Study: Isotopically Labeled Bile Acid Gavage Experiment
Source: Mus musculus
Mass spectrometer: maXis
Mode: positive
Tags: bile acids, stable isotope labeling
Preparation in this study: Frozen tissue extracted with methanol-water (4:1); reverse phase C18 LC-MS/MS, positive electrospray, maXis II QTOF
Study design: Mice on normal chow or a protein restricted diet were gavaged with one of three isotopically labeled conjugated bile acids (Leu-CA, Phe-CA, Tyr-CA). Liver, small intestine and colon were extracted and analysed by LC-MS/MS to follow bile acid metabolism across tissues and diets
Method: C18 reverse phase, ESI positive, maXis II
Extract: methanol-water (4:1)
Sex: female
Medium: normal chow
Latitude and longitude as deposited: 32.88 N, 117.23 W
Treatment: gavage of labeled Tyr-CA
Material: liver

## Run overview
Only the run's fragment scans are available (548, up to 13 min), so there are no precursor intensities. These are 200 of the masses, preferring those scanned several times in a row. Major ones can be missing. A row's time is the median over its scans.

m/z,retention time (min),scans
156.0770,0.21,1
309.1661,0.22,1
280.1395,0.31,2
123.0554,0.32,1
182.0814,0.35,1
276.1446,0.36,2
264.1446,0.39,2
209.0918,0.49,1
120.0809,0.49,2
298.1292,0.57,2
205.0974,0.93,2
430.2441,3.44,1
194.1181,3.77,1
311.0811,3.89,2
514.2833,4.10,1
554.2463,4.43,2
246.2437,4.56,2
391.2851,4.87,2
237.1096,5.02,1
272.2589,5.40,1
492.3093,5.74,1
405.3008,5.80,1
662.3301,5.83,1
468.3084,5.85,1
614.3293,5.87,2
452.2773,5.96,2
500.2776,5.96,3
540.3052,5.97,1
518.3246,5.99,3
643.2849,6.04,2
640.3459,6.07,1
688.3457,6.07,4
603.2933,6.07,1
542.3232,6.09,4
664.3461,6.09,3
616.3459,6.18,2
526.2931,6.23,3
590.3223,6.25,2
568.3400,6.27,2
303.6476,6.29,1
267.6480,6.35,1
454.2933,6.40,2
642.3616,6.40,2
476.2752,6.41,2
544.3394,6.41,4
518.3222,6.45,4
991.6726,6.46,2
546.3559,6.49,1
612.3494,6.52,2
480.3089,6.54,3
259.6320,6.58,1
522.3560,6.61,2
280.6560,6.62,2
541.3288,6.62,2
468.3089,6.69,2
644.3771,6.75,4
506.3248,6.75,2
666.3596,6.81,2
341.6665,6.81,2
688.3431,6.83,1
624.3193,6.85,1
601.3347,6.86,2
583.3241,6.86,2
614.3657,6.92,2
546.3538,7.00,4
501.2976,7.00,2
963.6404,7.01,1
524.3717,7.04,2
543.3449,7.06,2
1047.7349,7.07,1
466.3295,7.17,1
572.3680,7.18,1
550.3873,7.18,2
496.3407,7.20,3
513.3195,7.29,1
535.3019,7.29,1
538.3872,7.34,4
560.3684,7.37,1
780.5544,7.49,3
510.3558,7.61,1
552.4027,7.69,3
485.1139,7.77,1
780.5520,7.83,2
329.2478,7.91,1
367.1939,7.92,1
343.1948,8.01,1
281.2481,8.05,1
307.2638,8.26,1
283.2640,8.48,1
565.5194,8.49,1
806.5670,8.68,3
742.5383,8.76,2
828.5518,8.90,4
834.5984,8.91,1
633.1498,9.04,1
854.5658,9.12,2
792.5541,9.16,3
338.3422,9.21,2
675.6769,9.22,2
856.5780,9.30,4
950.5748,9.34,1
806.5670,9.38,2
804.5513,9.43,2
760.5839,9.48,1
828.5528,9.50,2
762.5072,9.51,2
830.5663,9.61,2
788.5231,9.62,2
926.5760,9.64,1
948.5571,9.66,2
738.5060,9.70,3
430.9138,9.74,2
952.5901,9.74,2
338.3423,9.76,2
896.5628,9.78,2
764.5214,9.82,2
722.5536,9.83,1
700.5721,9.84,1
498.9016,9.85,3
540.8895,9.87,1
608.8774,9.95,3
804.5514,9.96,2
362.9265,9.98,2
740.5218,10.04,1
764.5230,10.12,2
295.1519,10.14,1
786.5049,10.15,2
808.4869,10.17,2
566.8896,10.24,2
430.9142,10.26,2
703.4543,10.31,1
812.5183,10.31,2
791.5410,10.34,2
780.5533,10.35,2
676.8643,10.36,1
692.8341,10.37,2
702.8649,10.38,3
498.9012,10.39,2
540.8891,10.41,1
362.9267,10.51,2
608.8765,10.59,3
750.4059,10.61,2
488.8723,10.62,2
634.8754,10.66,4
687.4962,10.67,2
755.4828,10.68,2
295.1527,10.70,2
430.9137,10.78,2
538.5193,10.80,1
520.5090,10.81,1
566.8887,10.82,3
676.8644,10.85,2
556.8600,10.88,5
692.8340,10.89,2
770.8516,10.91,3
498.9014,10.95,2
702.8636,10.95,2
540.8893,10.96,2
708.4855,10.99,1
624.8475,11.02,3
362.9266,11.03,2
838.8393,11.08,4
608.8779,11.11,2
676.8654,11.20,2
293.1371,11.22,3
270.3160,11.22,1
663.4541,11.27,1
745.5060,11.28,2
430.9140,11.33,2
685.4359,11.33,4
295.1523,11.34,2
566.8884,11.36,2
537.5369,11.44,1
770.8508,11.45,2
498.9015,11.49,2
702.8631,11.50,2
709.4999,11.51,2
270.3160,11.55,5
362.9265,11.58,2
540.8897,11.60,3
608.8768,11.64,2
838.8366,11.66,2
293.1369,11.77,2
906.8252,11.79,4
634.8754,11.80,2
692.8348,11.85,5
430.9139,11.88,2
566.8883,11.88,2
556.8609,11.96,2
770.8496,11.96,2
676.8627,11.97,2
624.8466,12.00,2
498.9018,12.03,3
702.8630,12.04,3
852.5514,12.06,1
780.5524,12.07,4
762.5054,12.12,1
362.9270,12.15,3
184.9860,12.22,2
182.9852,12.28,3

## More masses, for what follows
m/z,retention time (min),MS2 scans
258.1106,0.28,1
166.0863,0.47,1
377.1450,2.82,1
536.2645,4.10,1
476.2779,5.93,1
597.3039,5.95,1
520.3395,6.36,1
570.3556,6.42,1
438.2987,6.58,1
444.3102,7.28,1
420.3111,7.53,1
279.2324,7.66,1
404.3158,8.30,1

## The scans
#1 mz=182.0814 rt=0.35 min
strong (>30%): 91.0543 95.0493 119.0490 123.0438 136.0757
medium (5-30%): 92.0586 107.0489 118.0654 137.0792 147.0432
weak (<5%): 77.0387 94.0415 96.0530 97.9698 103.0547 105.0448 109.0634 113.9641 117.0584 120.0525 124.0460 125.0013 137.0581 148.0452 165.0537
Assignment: [M+H]+, C9H11NO3, NC(Cc1ccc(O)cc1)C(=O)O, Tyrosine [level 2].
Peak formulas, by exact mass: 77.0387 = C6H5+ phenyl; 91.0543 = C7H7+ benzyl/tropylium; 95.0493 = C6H7O+; 103.0547 = C8H7+; 107.0489 = C7H7O+ hydroxybenzyl; 118.0654 = C8H8N+; 119.0490 = C8H7O+; 123.0438 = C7H7O2+; 136.0757 = C8H10NO+ tyrosine immonium

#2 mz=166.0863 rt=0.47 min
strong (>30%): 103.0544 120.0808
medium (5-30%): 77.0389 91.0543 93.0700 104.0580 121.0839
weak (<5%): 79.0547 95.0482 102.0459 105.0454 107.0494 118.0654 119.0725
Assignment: Neutral formula C9H11NO2 ([M+H]+); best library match Phenylalanine, SMILES NC(Cc1ccccc1)C(=O)O.
Peak formulas, by exact mass: 79.0547 = C6H7+; 91.0543 = C7H7+ benzyl/tropylium; 93.0700 = C7H9+; 103.0544 = C8H7+; 107.0494 = C7H7O+; 118.0654 = C8H8N+; 120.0808 = C8H10N+ phenylalanine immonium

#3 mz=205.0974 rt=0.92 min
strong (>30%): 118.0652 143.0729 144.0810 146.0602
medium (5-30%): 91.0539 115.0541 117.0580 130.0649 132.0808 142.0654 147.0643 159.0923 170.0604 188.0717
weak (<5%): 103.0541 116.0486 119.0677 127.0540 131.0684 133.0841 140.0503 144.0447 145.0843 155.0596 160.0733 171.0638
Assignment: Neutral formula C11H12N2O2 ([M+H]+); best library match Tryptophan, SMILES NC(Cc1c[nH]c2ccccc12)C(=O)O.
Peak formulas, by exact mass: 91.0539 = C7H7+; 115.0541 = C9H7+; 117.0580 = C8H7N+•; 118.0652 = C8H8N+; 127.0540 = C10H7+; 130.0649 = C9H8N+ indolylmethyl (quinolinium); 132.0808 = C9H10N+; 142.0654 = C10H8N+; 143.0729 = C10H9N+•; 144.0810 = C10H10N+; 146.0602 = C9H8NO+; 159.0923 = C10H11N2+ tryptophan immonium; 170.0604 = C11H8NO+; 188.0717 = C11H10NO2+

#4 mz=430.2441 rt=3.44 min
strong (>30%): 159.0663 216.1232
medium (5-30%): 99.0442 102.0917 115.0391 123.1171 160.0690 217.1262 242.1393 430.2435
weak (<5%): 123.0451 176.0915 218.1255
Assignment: [M+H]+ of C21H35NO8, probably COC(=O)CCC(=O)OCCN1C(C)(C)CC(OC(=O)CCC(=O)OC)CC1(C)C.
Peak formulas, by exact mass: 99.0442 = C5H7O2+; 102.0917 = C5H12NO+; 115.0391 = C5H7O3+; 123.1171 = C9H15+; 159.0663 = C7H11O4+; 216.1232 = C10H18NO4+; 242.1393 = C12H20NO4+; 430.2435 = C21H36NO8+ precursor
Ranked candidates for C21H35NO8 [M+H]+: COC(=O)CCC(=O)OCCN1C(C)(C)CC(OC(=O)CCC(=O)OC)CC1(C)C 0.78; other 0.22

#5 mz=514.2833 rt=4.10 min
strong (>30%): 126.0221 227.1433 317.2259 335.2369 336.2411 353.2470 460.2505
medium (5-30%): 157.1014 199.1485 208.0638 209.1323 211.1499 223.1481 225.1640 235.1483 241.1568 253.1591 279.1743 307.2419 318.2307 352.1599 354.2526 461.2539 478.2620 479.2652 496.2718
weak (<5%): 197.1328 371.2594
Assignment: [M+H]+ of C26H43NO7S; best candidate, uncertain: 7-oxo-taurodeoxycholate, CC(CCC(=O)NCCS(=O)(=O)O)C1CCC2C3C(=O)CC4CC(O)CCC4(C)C3CC(O)C12C. Likely class: Steroids and steroid derivatives.
Peak formulas, by exact mass: 126.0221 = C2H8NO3S+; 157.1014 = C12H13+; 197.1328 = C15H17+; 199.1485 = C15H19+; 208.0638 = C7H14NO4S+; 209.1323 = C16H17+; 223.1481 = C17H19+; 225.1640 = C17H21+; 227.1433 = C16H19O+; 235.1483 = C18H19+; 253.1591 = C18H21O+; 279.1743 = C20H23O+; 307.2419 = C23H31+; 317.2259 = C24H29+; 335.2369 = C24H31O+; 353.2470 = C24H33O2+; 371.2594 = C24H35O3+; 460.2505 = C26H38NO4S+; 478.2620 = C26H40NO5S+; 496.2718 = C26H42NO6S+
Ranked candidates for C26H43NO7S [M+H]+: 7-oxo-taurodeoxycholate, CC(CCC(=O)NCCS(=O)(=O)O)C1CCC2C3C(=O)CC4CC(O)CCC4(C)C3CC(O)C12C 0.53; other 0.47

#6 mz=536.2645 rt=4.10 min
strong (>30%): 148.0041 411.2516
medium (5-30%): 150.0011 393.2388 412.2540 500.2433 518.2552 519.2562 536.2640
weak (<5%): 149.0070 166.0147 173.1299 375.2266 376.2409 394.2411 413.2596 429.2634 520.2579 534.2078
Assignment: Appears at about the same time as scan 5, and the two masses fit one molecule, C26H43NO7S, as [M+H]+ there and [M+Na]+ here. Going by this scan only: Tentatively CC(CCC(=O)NCCS(=O)(=O)O)C1CCC2C3C(O)CC4CC(O)CCC4(C)C3CC(=O)C12C or a related isomer (C26H43NO7S, [M+Na]+).
Peak formulas, by exact mass: 411.2516 = C24H36NaO4+; 518.2552 = C26H41NNaO6S+; 536.2640 = C26H43NNaO7S+ precursor

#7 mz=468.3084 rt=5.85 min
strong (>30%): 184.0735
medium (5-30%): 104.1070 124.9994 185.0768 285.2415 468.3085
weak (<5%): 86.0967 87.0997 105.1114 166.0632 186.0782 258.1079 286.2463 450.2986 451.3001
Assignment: LPC 14:0, C22H46NO7P, [M+H]+; lysophosphatidylcholine by its class-specific fragments.
Peak formulas, by exact mass: 86.0967 = C5H12N+; 104.1070 = C5H14NO+; 124.9994 = C2H6O4P+; 184.0735 = C5H15NO4P+; 468.3085 = C22H47NO7P+ precursor

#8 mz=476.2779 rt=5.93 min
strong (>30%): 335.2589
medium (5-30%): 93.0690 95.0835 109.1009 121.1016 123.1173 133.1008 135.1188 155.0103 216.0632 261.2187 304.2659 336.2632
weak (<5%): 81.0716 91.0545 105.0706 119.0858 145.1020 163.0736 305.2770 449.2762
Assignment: LPE 18:3, C23H42NO7P, [M+H]+; lysophosphatidylethanolamine by its class-specific fragments.
Peak formulas, by exact mass: 105.0706 = C8H9+; 109.1009 = C8H13+; 121.1016 = C9H13+; 123.1173 = C9H15+; 133.1008 = C10H13+; 145.1020 = C11H13+; 155.0103 = C3H8O5P+; 216.0632 = C5H15NO6P+; 335.2589 = C21H35O3+

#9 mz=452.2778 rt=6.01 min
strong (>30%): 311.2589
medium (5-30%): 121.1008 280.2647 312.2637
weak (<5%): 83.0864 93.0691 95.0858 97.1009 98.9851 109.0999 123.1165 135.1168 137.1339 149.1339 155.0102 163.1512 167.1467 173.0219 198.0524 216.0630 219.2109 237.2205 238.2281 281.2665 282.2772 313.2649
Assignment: Lipid: LPE 16:1 (C21H42NO7P, [M+H]+). The chain is known only by its carbons and double bonds.
Peak formulas, by exact mass: 95.0858 = C7H11+; 121.1008 = C9H13+; 173.0219 = C3H10O6P+; 280.2647 = C18H34NO+; 311.2589 = C19H35O3+

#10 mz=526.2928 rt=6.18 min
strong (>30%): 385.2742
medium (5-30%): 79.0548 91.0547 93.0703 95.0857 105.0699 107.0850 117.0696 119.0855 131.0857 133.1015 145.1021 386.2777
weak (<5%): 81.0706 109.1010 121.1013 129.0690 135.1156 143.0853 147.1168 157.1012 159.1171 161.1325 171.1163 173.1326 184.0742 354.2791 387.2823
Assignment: Level 3: LPE 22:6 | C27H44NO7P | [M+H]+.
Peak formulas, by exact mass: 79.0548 = C6H7+; 91.0547 = C7H7+; 93.0703 = C7H9+; 95.0857 = C7H11+; 105.0699 = C8H9+; 107.0850 = C8H11+; 117.0696 = C9H9+; 119.0855 = C9H11+; 121.1013 = C9H13+; 131.0857 = C10H11+; 133.1015 = C10H13+; 145.1021 = C11H13+; 159.1171 = C12H15+; 385.2742 = C25H37O3+

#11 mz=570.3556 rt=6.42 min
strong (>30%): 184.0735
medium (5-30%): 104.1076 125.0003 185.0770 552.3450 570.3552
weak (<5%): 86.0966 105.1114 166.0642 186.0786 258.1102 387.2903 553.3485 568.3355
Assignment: [M+H]+ of LPC 22:5, C30H52NO7P (rule-based lipid annotation).
Peak formulas, by exact mass: 104.1076 = C5H14NO+; 125.0003 = C2H6O4P+; 184.0735 = C5H15NO4P+; 552.3450 = C30H51NO6P+; 570.3552 = C30H53NO7P+ precursor

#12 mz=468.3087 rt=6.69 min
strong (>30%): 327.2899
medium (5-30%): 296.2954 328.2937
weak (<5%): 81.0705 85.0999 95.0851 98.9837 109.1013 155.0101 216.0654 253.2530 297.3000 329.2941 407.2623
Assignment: [M+H]+ of LPE 17:0, C22H46NO7P (rule-based lipid annotation). Branching and the place of the chain on the backbone are not determined.
Peak formulas, by exact mass: 296.2954 = C19H38NO+; 327.2899 = C20H39O3+

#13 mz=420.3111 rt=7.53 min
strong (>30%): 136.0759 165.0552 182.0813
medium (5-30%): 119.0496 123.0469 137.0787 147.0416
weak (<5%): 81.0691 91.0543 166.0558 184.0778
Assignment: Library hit: Tyr-C16:0; C25H41NO4; [M+H]+; CCCCCCCCCCCCCCCC(=O)NC(Cc1ccc(O)cc1)C(=O)O. The spectrum does not place double bonds or branches.
Peak formulas, by exact mass: 81.0691 = C6H9+; 91.0543 = C7H7+; 119.0496 = C8H7O+; 136.0759 = C8H10NO+; 165.0552 = C9H9O3+; 182.0813 = C9H12NO3+

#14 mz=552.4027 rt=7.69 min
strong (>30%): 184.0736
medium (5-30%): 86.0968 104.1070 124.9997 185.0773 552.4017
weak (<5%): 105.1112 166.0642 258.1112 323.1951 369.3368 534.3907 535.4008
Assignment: Level 3: LPC 20:0 | C28H58NO7P | [M+H]+. Branching and the place of the chain on the backbone are not determined.
Peak formulas, by exact mass: 86.0968 = C5H12N+; 104.1070 = C5H14NO+; 124.9997 = C2H6O4P+; 184.0736 = C5H15NO4P+; 369.3368 = C23H45O3+; 534.3907 = C28H57NO6P+; 552.4017 = C28H59NO7P+ precursor

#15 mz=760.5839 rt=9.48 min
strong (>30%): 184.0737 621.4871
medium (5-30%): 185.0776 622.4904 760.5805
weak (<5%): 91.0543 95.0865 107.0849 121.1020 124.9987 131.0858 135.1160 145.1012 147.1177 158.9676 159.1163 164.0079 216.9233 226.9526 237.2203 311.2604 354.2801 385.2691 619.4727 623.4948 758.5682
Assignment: Level 3: PC 34:1 | C42H82NO8P | [M+H]+.
Peak formulas, by exact mass: 184.0737 = C5H15NO4P+; 621.4871 = C34H70O7P+; 760.5805 = C42H83NO8P+ precursor

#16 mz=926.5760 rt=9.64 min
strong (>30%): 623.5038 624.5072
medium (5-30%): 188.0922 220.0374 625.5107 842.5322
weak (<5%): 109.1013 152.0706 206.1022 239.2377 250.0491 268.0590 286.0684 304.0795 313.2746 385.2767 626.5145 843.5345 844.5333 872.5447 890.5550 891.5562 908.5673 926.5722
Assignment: Tentatively CCC=CCC=CCC=CCC=CCC=CCC=CCCC(=O)OC(COC(=O)CCCCCCCCCCCCCCC)COP(=O)(O)OCCNCC1(O)OCC(O)C(O)C1O or a related isomer (C49H84NO13P, [M+H]+). Likely class: Glycerophospholipids.
Peak formulas, by exact mass: 188.0922 = C8H14NO4+; 220.0374 = C7H11NO5P+; 842.5322 = C48H77NO9P+; 926.5722 = C49H85NO13P+ precursor

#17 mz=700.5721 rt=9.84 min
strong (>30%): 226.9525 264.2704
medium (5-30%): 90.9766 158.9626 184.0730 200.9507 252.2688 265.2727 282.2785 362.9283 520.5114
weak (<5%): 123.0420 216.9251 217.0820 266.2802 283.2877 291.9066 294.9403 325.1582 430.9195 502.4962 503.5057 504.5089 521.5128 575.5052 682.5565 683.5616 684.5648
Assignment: HexCer 18:1;O2/16:0, C40H77NO8, [M+H]+; hexosylceramide by its class-specific fragments.
Peak formulas, by exact mass: 252.2688 = C17H34N+; 282.2785 = C18H36NO+; 520.5114 = C34H66NO2+

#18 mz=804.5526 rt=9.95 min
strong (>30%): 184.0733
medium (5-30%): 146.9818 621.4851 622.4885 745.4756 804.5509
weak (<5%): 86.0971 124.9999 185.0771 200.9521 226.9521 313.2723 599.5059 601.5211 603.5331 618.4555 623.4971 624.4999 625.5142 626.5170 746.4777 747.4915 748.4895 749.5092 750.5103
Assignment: [M+H]+ of PC 38:7, C46H78NO8P.
Peak formulas, by exact mass: 184.0733 = C5H15NO4P+; 621.4851 = C34H70O7P+; 746.4777 = C42H69NO8P+; 804.5509 = C46H79NO8P+ precursor

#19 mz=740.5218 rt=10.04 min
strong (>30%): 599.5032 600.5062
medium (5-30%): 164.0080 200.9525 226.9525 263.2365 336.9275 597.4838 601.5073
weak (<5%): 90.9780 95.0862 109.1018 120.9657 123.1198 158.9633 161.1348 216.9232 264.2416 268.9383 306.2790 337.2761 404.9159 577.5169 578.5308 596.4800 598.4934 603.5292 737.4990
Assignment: phosphatidylethanolamine; PE 36:4; C41H74NO8P; [M+H]+. Only the total of carbons and double bonds is known.
Peak formulas, by exact mass: 109.1018 = C8H13+; 263.2365 = C18H31O+; 597.4838 = C32H70O7P+; 599.5032 = C39H67O4+

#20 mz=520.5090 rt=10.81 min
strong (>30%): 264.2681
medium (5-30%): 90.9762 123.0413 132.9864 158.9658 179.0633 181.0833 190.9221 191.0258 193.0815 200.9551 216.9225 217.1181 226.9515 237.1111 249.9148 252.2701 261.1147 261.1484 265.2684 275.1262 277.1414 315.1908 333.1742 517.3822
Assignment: Level 3: Cer 18:1;O2/16:0 | C34H67NO3 | [M+H-H2O]+.
Peak formulas, by exact mass: 264.2681 = C18H34N+

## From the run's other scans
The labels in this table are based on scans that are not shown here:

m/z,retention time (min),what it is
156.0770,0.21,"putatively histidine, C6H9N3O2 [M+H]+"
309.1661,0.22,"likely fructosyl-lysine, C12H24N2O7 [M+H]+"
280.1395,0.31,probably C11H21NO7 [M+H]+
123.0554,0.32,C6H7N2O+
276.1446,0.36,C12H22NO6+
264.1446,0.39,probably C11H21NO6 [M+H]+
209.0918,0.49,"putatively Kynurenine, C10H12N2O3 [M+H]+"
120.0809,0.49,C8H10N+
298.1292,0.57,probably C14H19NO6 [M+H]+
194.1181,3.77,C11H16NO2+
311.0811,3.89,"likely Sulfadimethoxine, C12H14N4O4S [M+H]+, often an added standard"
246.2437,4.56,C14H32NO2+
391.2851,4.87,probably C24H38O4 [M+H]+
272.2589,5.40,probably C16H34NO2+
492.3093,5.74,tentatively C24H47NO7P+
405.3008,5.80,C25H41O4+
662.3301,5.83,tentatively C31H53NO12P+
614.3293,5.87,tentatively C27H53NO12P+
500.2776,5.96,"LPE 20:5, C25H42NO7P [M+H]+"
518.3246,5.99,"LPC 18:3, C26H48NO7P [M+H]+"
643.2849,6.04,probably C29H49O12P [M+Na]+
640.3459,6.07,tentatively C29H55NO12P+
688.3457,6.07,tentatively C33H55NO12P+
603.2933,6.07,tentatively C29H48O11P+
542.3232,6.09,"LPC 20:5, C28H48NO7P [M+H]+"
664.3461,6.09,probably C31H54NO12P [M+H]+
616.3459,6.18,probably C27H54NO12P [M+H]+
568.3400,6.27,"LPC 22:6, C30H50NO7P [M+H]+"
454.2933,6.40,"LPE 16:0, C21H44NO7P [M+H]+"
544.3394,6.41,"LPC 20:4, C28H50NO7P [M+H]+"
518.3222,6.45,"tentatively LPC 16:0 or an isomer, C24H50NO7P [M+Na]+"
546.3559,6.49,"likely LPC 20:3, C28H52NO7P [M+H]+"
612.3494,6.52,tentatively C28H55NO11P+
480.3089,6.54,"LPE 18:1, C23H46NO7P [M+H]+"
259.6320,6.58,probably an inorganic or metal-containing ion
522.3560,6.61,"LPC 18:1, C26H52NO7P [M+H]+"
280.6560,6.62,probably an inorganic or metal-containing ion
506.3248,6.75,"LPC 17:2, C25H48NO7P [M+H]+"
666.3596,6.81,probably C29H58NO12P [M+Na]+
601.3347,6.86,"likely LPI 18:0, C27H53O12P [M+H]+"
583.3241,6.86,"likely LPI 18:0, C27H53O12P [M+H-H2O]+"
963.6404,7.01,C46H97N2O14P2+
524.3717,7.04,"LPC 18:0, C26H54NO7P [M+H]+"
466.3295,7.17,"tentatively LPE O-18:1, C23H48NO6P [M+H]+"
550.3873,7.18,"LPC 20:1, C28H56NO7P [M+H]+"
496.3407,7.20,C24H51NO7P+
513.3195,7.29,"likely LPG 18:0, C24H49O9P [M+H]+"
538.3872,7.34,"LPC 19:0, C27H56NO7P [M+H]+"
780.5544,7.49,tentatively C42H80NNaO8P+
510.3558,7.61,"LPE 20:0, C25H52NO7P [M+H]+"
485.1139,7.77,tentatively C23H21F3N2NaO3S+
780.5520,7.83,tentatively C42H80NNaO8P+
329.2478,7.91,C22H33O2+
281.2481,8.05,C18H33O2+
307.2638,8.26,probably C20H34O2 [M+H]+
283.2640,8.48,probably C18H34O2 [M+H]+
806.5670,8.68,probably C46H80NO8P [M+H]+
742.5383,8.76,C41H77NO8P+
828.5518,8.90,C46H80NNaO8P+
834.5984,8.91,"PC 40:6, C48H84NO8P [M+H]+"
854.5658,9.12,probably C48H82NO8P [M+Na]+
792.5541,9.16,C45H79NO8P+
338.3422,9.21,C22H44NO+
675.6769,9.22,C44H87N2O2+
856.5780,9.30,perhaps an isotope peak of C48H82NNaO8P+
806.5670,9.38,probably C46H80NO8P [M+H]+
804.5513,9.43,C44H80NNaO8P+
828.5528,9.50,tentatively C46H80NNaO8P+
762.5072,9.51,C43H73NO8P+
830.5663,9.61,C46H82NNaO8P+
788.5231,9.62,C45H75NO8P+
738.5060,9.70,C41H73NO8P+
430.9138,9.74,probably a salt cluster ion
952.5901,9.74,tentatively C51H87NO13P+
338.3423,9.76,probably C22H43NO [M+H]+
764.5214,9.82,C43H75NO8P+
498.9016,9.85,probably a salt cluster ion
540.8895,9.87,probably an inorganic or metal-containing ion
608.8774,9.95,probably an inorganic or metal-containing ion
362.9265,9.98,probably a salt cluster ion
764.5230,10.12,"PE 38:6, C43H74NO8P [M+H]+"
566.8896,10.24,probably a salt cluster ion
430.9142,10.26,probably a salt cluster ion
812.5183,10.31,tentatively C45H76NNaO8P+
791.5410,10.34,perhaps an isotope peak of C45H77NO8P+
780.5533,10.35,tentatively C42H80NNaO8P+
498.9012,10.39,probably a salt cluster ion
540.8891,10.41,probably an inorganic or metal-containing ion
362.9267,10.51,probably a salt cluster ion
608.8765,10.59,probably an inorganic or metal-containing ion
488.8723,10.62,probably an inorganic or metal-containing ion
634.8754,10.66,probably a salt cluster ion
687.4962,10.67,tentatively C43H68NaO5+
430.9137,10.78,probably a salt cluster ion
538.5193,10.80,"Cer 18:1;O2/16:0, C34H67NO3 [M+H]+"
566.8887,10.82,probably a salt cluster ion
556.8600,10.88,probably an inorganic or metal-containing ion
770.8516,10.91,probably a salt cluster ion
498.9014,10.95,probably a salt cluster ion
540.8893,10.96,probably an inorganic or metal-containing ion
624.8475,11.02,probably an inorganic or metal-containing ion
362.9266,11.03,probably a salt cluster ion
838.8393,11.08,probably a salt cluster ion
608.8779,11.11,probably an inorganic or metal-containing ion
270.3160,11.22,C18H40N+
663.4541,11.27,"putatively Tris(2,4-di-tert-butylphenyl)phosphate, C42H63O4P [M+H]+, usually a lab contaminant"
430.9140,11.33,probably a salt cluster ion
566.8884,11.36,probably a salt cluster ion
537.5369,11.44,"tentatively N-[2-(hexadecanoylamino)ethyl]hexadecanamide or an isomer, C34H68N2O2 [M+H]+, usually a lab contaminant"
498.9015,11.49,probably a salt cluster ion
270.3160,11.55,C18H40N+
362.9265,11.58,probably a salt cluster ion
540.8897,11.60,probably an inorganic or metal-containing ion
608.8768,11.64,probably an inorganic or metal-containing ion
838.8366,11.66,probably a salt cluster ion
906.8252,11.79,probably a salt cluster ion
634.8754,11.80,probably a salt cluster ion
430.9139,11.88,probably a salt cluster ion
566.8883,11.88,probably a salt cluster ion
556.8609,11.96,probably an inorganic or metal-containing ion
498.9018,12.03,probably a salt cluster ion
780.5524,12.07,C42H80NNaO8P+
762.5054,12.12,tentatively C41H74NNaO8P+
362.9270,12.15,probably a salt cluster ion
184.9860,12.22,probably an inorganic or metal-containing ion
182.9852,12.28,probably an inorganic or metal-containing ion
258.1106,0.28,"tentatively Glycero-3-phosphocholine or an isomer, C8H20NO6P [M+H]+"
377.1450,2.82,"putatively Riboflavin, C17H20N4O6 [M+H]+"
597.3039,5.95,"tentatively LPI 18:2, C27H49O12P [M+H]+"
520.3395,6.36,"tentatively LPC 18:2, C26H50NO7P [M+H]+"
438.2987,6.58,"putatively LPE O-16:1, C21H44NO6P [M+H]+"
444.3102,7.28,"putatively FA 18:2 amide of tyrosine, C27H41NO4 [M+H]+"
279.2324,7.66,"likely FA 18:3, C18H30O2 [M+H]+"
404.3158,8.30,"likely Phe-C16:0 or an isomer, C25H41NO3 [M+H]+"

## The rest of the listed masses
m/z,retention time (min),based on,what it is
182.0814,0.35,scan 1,"putatively Tyrosine, C9H11NO3 [M+H]+"
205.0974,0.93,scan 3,"putatively Tryptophan, C11H12N2O2 [M+H]+"
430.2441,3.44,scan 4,"likely COC(=O)CCC(=O)OCCN1C(C)(C)CC(OC(=O)CCC(=O)OC)CC1(C)C, C21H35NO8 [M+H]+, usually a lab contaminant"
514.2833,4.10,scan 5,"tentatively 7-oxo-taurodeoxycholate, C26H43NO7S [M+H]+"
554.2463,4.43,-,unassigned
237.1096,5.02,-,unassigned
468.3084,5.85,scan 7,"LPC 14:0, C22H46NO7P [M+H]+"
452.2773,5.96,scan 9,"LPE 16:1, C21H42NO7P [M+H]+"
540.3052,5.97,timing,probably [M+Na]+ of the molecule that gives 518.3246 (LPC 18:3)
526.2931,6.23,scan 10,"LPE 22:6, C27H44NO7P [M+H]+"
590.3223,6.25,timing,probably [M+Na]+ of the molecule that gives 568.3400 (LPC 22:6)
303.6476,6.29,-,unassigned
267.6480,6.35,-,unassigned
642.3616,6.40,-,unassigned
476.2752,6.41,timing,probably [M+Na]+ of the molecule that gives 454.2933 (LPE 16:0)
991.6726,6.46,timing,probably [2M+H]+ of the molecule that gives 518.3222 (tentatively LPC 16:0 or an isomer)
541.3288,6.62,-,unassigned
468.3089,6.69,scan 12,"LPE 17:0, C22H46NO7P [M+H]+"
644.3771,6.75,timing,probably [M+H]+ of the molecule that gives 666.3596 (C29H58NO12P)
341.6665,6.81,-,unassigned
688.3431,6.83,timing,probably [M+2Na-H]+ of the molecule that gives 666.3596 (C29H58NO12P)
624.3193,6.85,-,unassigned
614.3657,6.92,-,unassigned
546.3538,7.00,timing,probably [M+Na]+ of the molecule that gives 524.3717 (LPC 18:0)
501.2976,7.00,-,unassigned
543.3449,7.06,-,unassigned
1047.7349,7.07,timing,probably [2M+H]+ of the molecule that gives 524.3717 (LPC 18:0)
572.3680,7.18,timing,probably [M+Na]+ of the molecule that gives 550.3873 (LPC 20:1)
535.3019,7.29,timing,probably [M+Na]+ of the molecule that gives 513.3195 (likely LPG 18:0)
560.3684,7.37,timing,probably [M+Na]+ of the molecule that gives 538.3872 (LPC 19:0)
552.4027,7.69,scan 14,"LPC 20:0, C28H58NO7P [M+H]+"
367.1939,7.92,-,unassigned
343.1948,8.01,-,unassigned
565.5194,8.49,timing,probably [2M+H]+ of the molecule that gives 283.2640 (C18H34O2)
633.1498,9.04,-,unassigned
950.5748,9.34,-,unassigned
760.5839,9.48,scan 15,"PC 34:1, C42H82NO8P [M+H]+"
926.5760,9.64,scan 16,"tentatively CCC=CCC=CCC=CCC=CCC=CCC=CCCC(=O)OC(COC(=O)CCCCCCCCCCCCCCC)COP(=O)(O)OCCNCC1(O)OCC(O)C(O)C1O or an isomer, C49H84NO13P [M+H]+"
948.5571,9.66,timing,probably [M+Na]+ of the molecule that gives 926.5760 (C49H84NO13P)
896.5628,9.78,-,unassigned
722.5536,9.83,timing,probably [M+Na]+ of the molecule that gives 700.5721 (HexCer 18:1;O2/16:0)
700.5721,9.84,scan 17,"HexCer 18:1;O2/16:0, C40H77NO8 [M+H]+"
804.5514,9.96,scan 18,"PC 38:7, C46H78NO8P [M+H]+"
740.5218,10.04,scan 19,"PE 36:4, C41H74NO8P [M+H]+"
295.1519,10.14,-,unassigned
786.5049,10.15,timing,probably [M+Na]+ of the molecule that gives 764.5230 (PE 38:6)
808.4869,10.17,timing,probably [M+2Na-H]+ of the molecule that gives 764.5230 (PE 38:6)
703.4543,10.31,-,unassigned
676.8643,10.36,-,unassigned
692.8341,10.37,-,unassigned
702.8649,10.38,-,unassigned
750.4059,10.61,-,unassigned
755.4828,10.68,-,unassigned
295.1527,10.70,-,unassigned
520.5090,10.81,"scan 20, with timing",probably [M+H-H2O]+ of the molecule that gives 538.5193 (Cer 18:1;O2/16:0)
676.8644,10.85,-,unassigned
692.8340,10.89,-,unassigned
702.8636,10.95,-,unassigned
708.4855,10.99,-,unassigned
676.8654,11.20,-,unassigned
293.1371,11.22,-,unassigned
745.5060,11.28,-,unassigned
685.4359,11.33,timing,"probably [M+Na]+ of the molecule that gives 663.4541 (putatively Tris(2,4-di-tert-butylphenyl)phosphate), usually a lab contaminant"
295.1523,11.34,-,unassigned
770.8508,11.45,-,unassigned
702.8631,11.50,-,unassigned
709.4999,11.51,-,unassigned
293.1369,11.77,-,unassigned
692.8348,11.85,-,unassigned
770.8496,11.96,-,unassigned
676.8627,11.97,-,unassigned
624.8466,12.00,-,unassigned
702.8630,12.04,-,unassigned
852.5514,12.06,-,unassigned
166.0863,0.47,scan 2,"putatively Phenylalanine, C9H11NO2 [M+H]+"
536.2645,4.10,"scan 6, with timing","tentatively CC(CCC(=O)NCCS(=O)(=O)O)C1CCC2C3C(O)CC4CC(O)CCC4(C)C3CC(=O)C12C or an isomer, C26H43NO7S [M+Na]+, though it may just be [M+Na]+ of the molecule that gives 514.2833 (tentatively 7-oxo-taurodeoxycholate)"
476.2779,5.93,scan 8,"LPE 18:3, C23H42NO7P [M+H]+"
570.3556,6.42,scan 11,"LPC 22:5, C30H52NO7P [M+H]+"
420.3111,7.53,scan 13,"putatively Tyr-C16:0 or an isomer, C25H41NO4 [M+H]+"

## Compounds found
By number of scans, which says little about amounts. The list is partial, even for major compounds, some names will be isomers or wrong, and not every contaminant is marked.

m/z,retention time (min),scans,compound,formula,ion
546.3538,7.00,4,LPC 18:0,C26H54NO7P,probably [M+Na]+
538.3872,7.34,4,LPC 19:0,C27H56NO7P,[M+H]+
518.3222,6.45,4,tentatively LPC 16:0 or an isomer,C24H50NO7P,[M+Na]+
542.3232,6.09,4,LPC 20:5,C28H48NO7P,[M+H]+
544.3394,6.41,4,LPC 20:4,C28H50NO7P,[M+H]+
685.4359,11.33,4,"putatively Tris(2,4-di-tert-butylphenyl)phosphate, usually a lab contaminant",C42H63O4P,probably [M+Na]+
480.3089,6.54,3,LPE 18:1,C23H46NO7P,[M+H]+
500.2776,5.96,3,LPE 20:5,C25H42NO7P,[M+H]+
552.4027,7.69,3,LPC 20:0,C28H58NO7P,[M+H]+
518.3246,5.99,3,LPC 18:3,C26H48NO7P,[M+H]+
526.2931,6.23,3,LPE 22:6,C27H44NO7P,[M+H]+
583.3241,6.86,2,likely LPI 18:0,C27H53O12P,[M+H-H2O]+
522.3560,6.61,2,LPC 18:1,C26H52NO7P,[M+H]+
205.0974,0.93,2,putatively Tryptophan,C11H12N2O2,[M+H]+
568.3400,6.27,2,LPC 22:6,C30H50NO7P,[M+H]+
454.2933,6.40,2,LPE 16:0,C21H44NO7P,[M+H]+
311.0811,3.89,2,"likely Sulfadimethoxine, often an added standard",C12H14N4O4S,[M+H]+
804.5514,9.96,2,PC 38:7,C46H78NO8P,[M+H]+
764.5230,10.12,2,PE 38:6,C43H74NO8P,[M+H]+
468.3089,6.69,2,LPE 17:0,C22H46NO7P,[M+H]+
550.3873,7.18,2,LPC 20:1,C28H56NO7P,[M+H]+
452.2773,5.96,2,LPE 16:1,C21H42NO7P,[M+H]+
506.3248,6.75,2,LPC 17:2,C25H48NO7P,[M+H]+
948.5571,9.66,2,tentatively CCC=CCC=CCC=CCC=CCC=CCC=CCCC(=O)OC(COC(=O)CCCCCCCCCCCCCCC)COP(=O)(O)OCCNCC1(O)OCC(O)C(O)C1O or an isomer,C49H84NO13P,probably [M+Na]+
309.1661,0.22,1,likely fructosyl-lysine,C12H24N2O7,[M+H]+
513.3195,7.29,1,likely LPG 18:0,C24H49O9P,[M+H]+
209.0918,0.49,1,putatively Kynurenine,C10H12N2O3,[M+H]+
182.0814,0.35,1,putatively Tyrosine,C9H11NO3,[M+H]+
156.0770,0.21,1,putatively histidine,C6H9N3O2,[M+H]+
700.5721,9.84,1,HexCer 18:1;O2/16:0,C40H77NO8,[M+H]+
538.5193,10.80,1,Cer 18:1;O2/16:0,C34H67NO3,[M+H]+
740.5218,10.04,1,PE 36:4,C41H74NO8P,[M+H]+
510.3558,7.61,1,LPE 20:0,C25H52NO7P,[M+H]+
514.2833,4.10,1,tentatively 7-oxo-taurodeoxycholate,C26H43NO7S,[M+H]+
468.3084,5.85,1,LPC 14:0,C22H46NO7P,[M+H]+
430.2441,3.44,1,"likely COC(=O)CCC(=O)OCCN1C(C)(C)CC(OC(=O)CCC(=O)OC)CC1(C)C, usually a lab contaminant",C21H35NO8,[M+H]+
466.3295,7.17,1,tentatively LPE O-18:1,C23H48NO6P,[M+H]+
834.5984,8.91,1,PC 40:6,C48H84NO8P,[M+H]+
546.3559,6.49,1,likely LPC 20:3,C28H52NO7P,[M+H]+
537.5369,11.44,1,"tentatively N-[2-(hexadecanoylamino)ethyl]hexadecanamide or an isomer, usually a lab contaminant",C34H68N2O2,[M+H]+
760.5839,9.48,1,PC 34:1,C42H82NO8P,[M+H]+
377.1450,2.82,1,putatively Riboflavin,C17H20N4O6,[M+H]+
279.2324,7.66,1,likely FA 18:3,C18H30O2,[M+H]+
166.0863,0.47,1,putatively Phenylalanine,C9H11NO2,[M+H]+
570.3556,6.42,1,LPC 22:5,C30H52NO7P,[M+H]+
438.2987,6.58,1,putatively LPE O-16:1,C21H44NO6P,[M+H]+
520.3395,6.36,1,tentatively LPC 18:2,C26H50NO7P,[M+H]+
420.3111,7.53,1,putatively Tyr-C16:0 or an isomer,C25H41NO4,[M+H]+
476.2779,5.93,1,LPE 18:3,C23H42NO7P,[M+H]+
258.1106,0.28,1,tentatively Glycero-3-phosphocholine or an isomer,C8H20NO6P,[M+H]+
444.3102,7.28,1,putatively FA 18:2 amide of tyrosine,C27H41NO4,[M+H]+
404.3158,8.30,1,likely Phe-C16:0 or an isomer,C25H41NO3,[M+H]+
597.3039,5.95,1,tentatively LPI 18:2,C27H49O12P,[M+H]+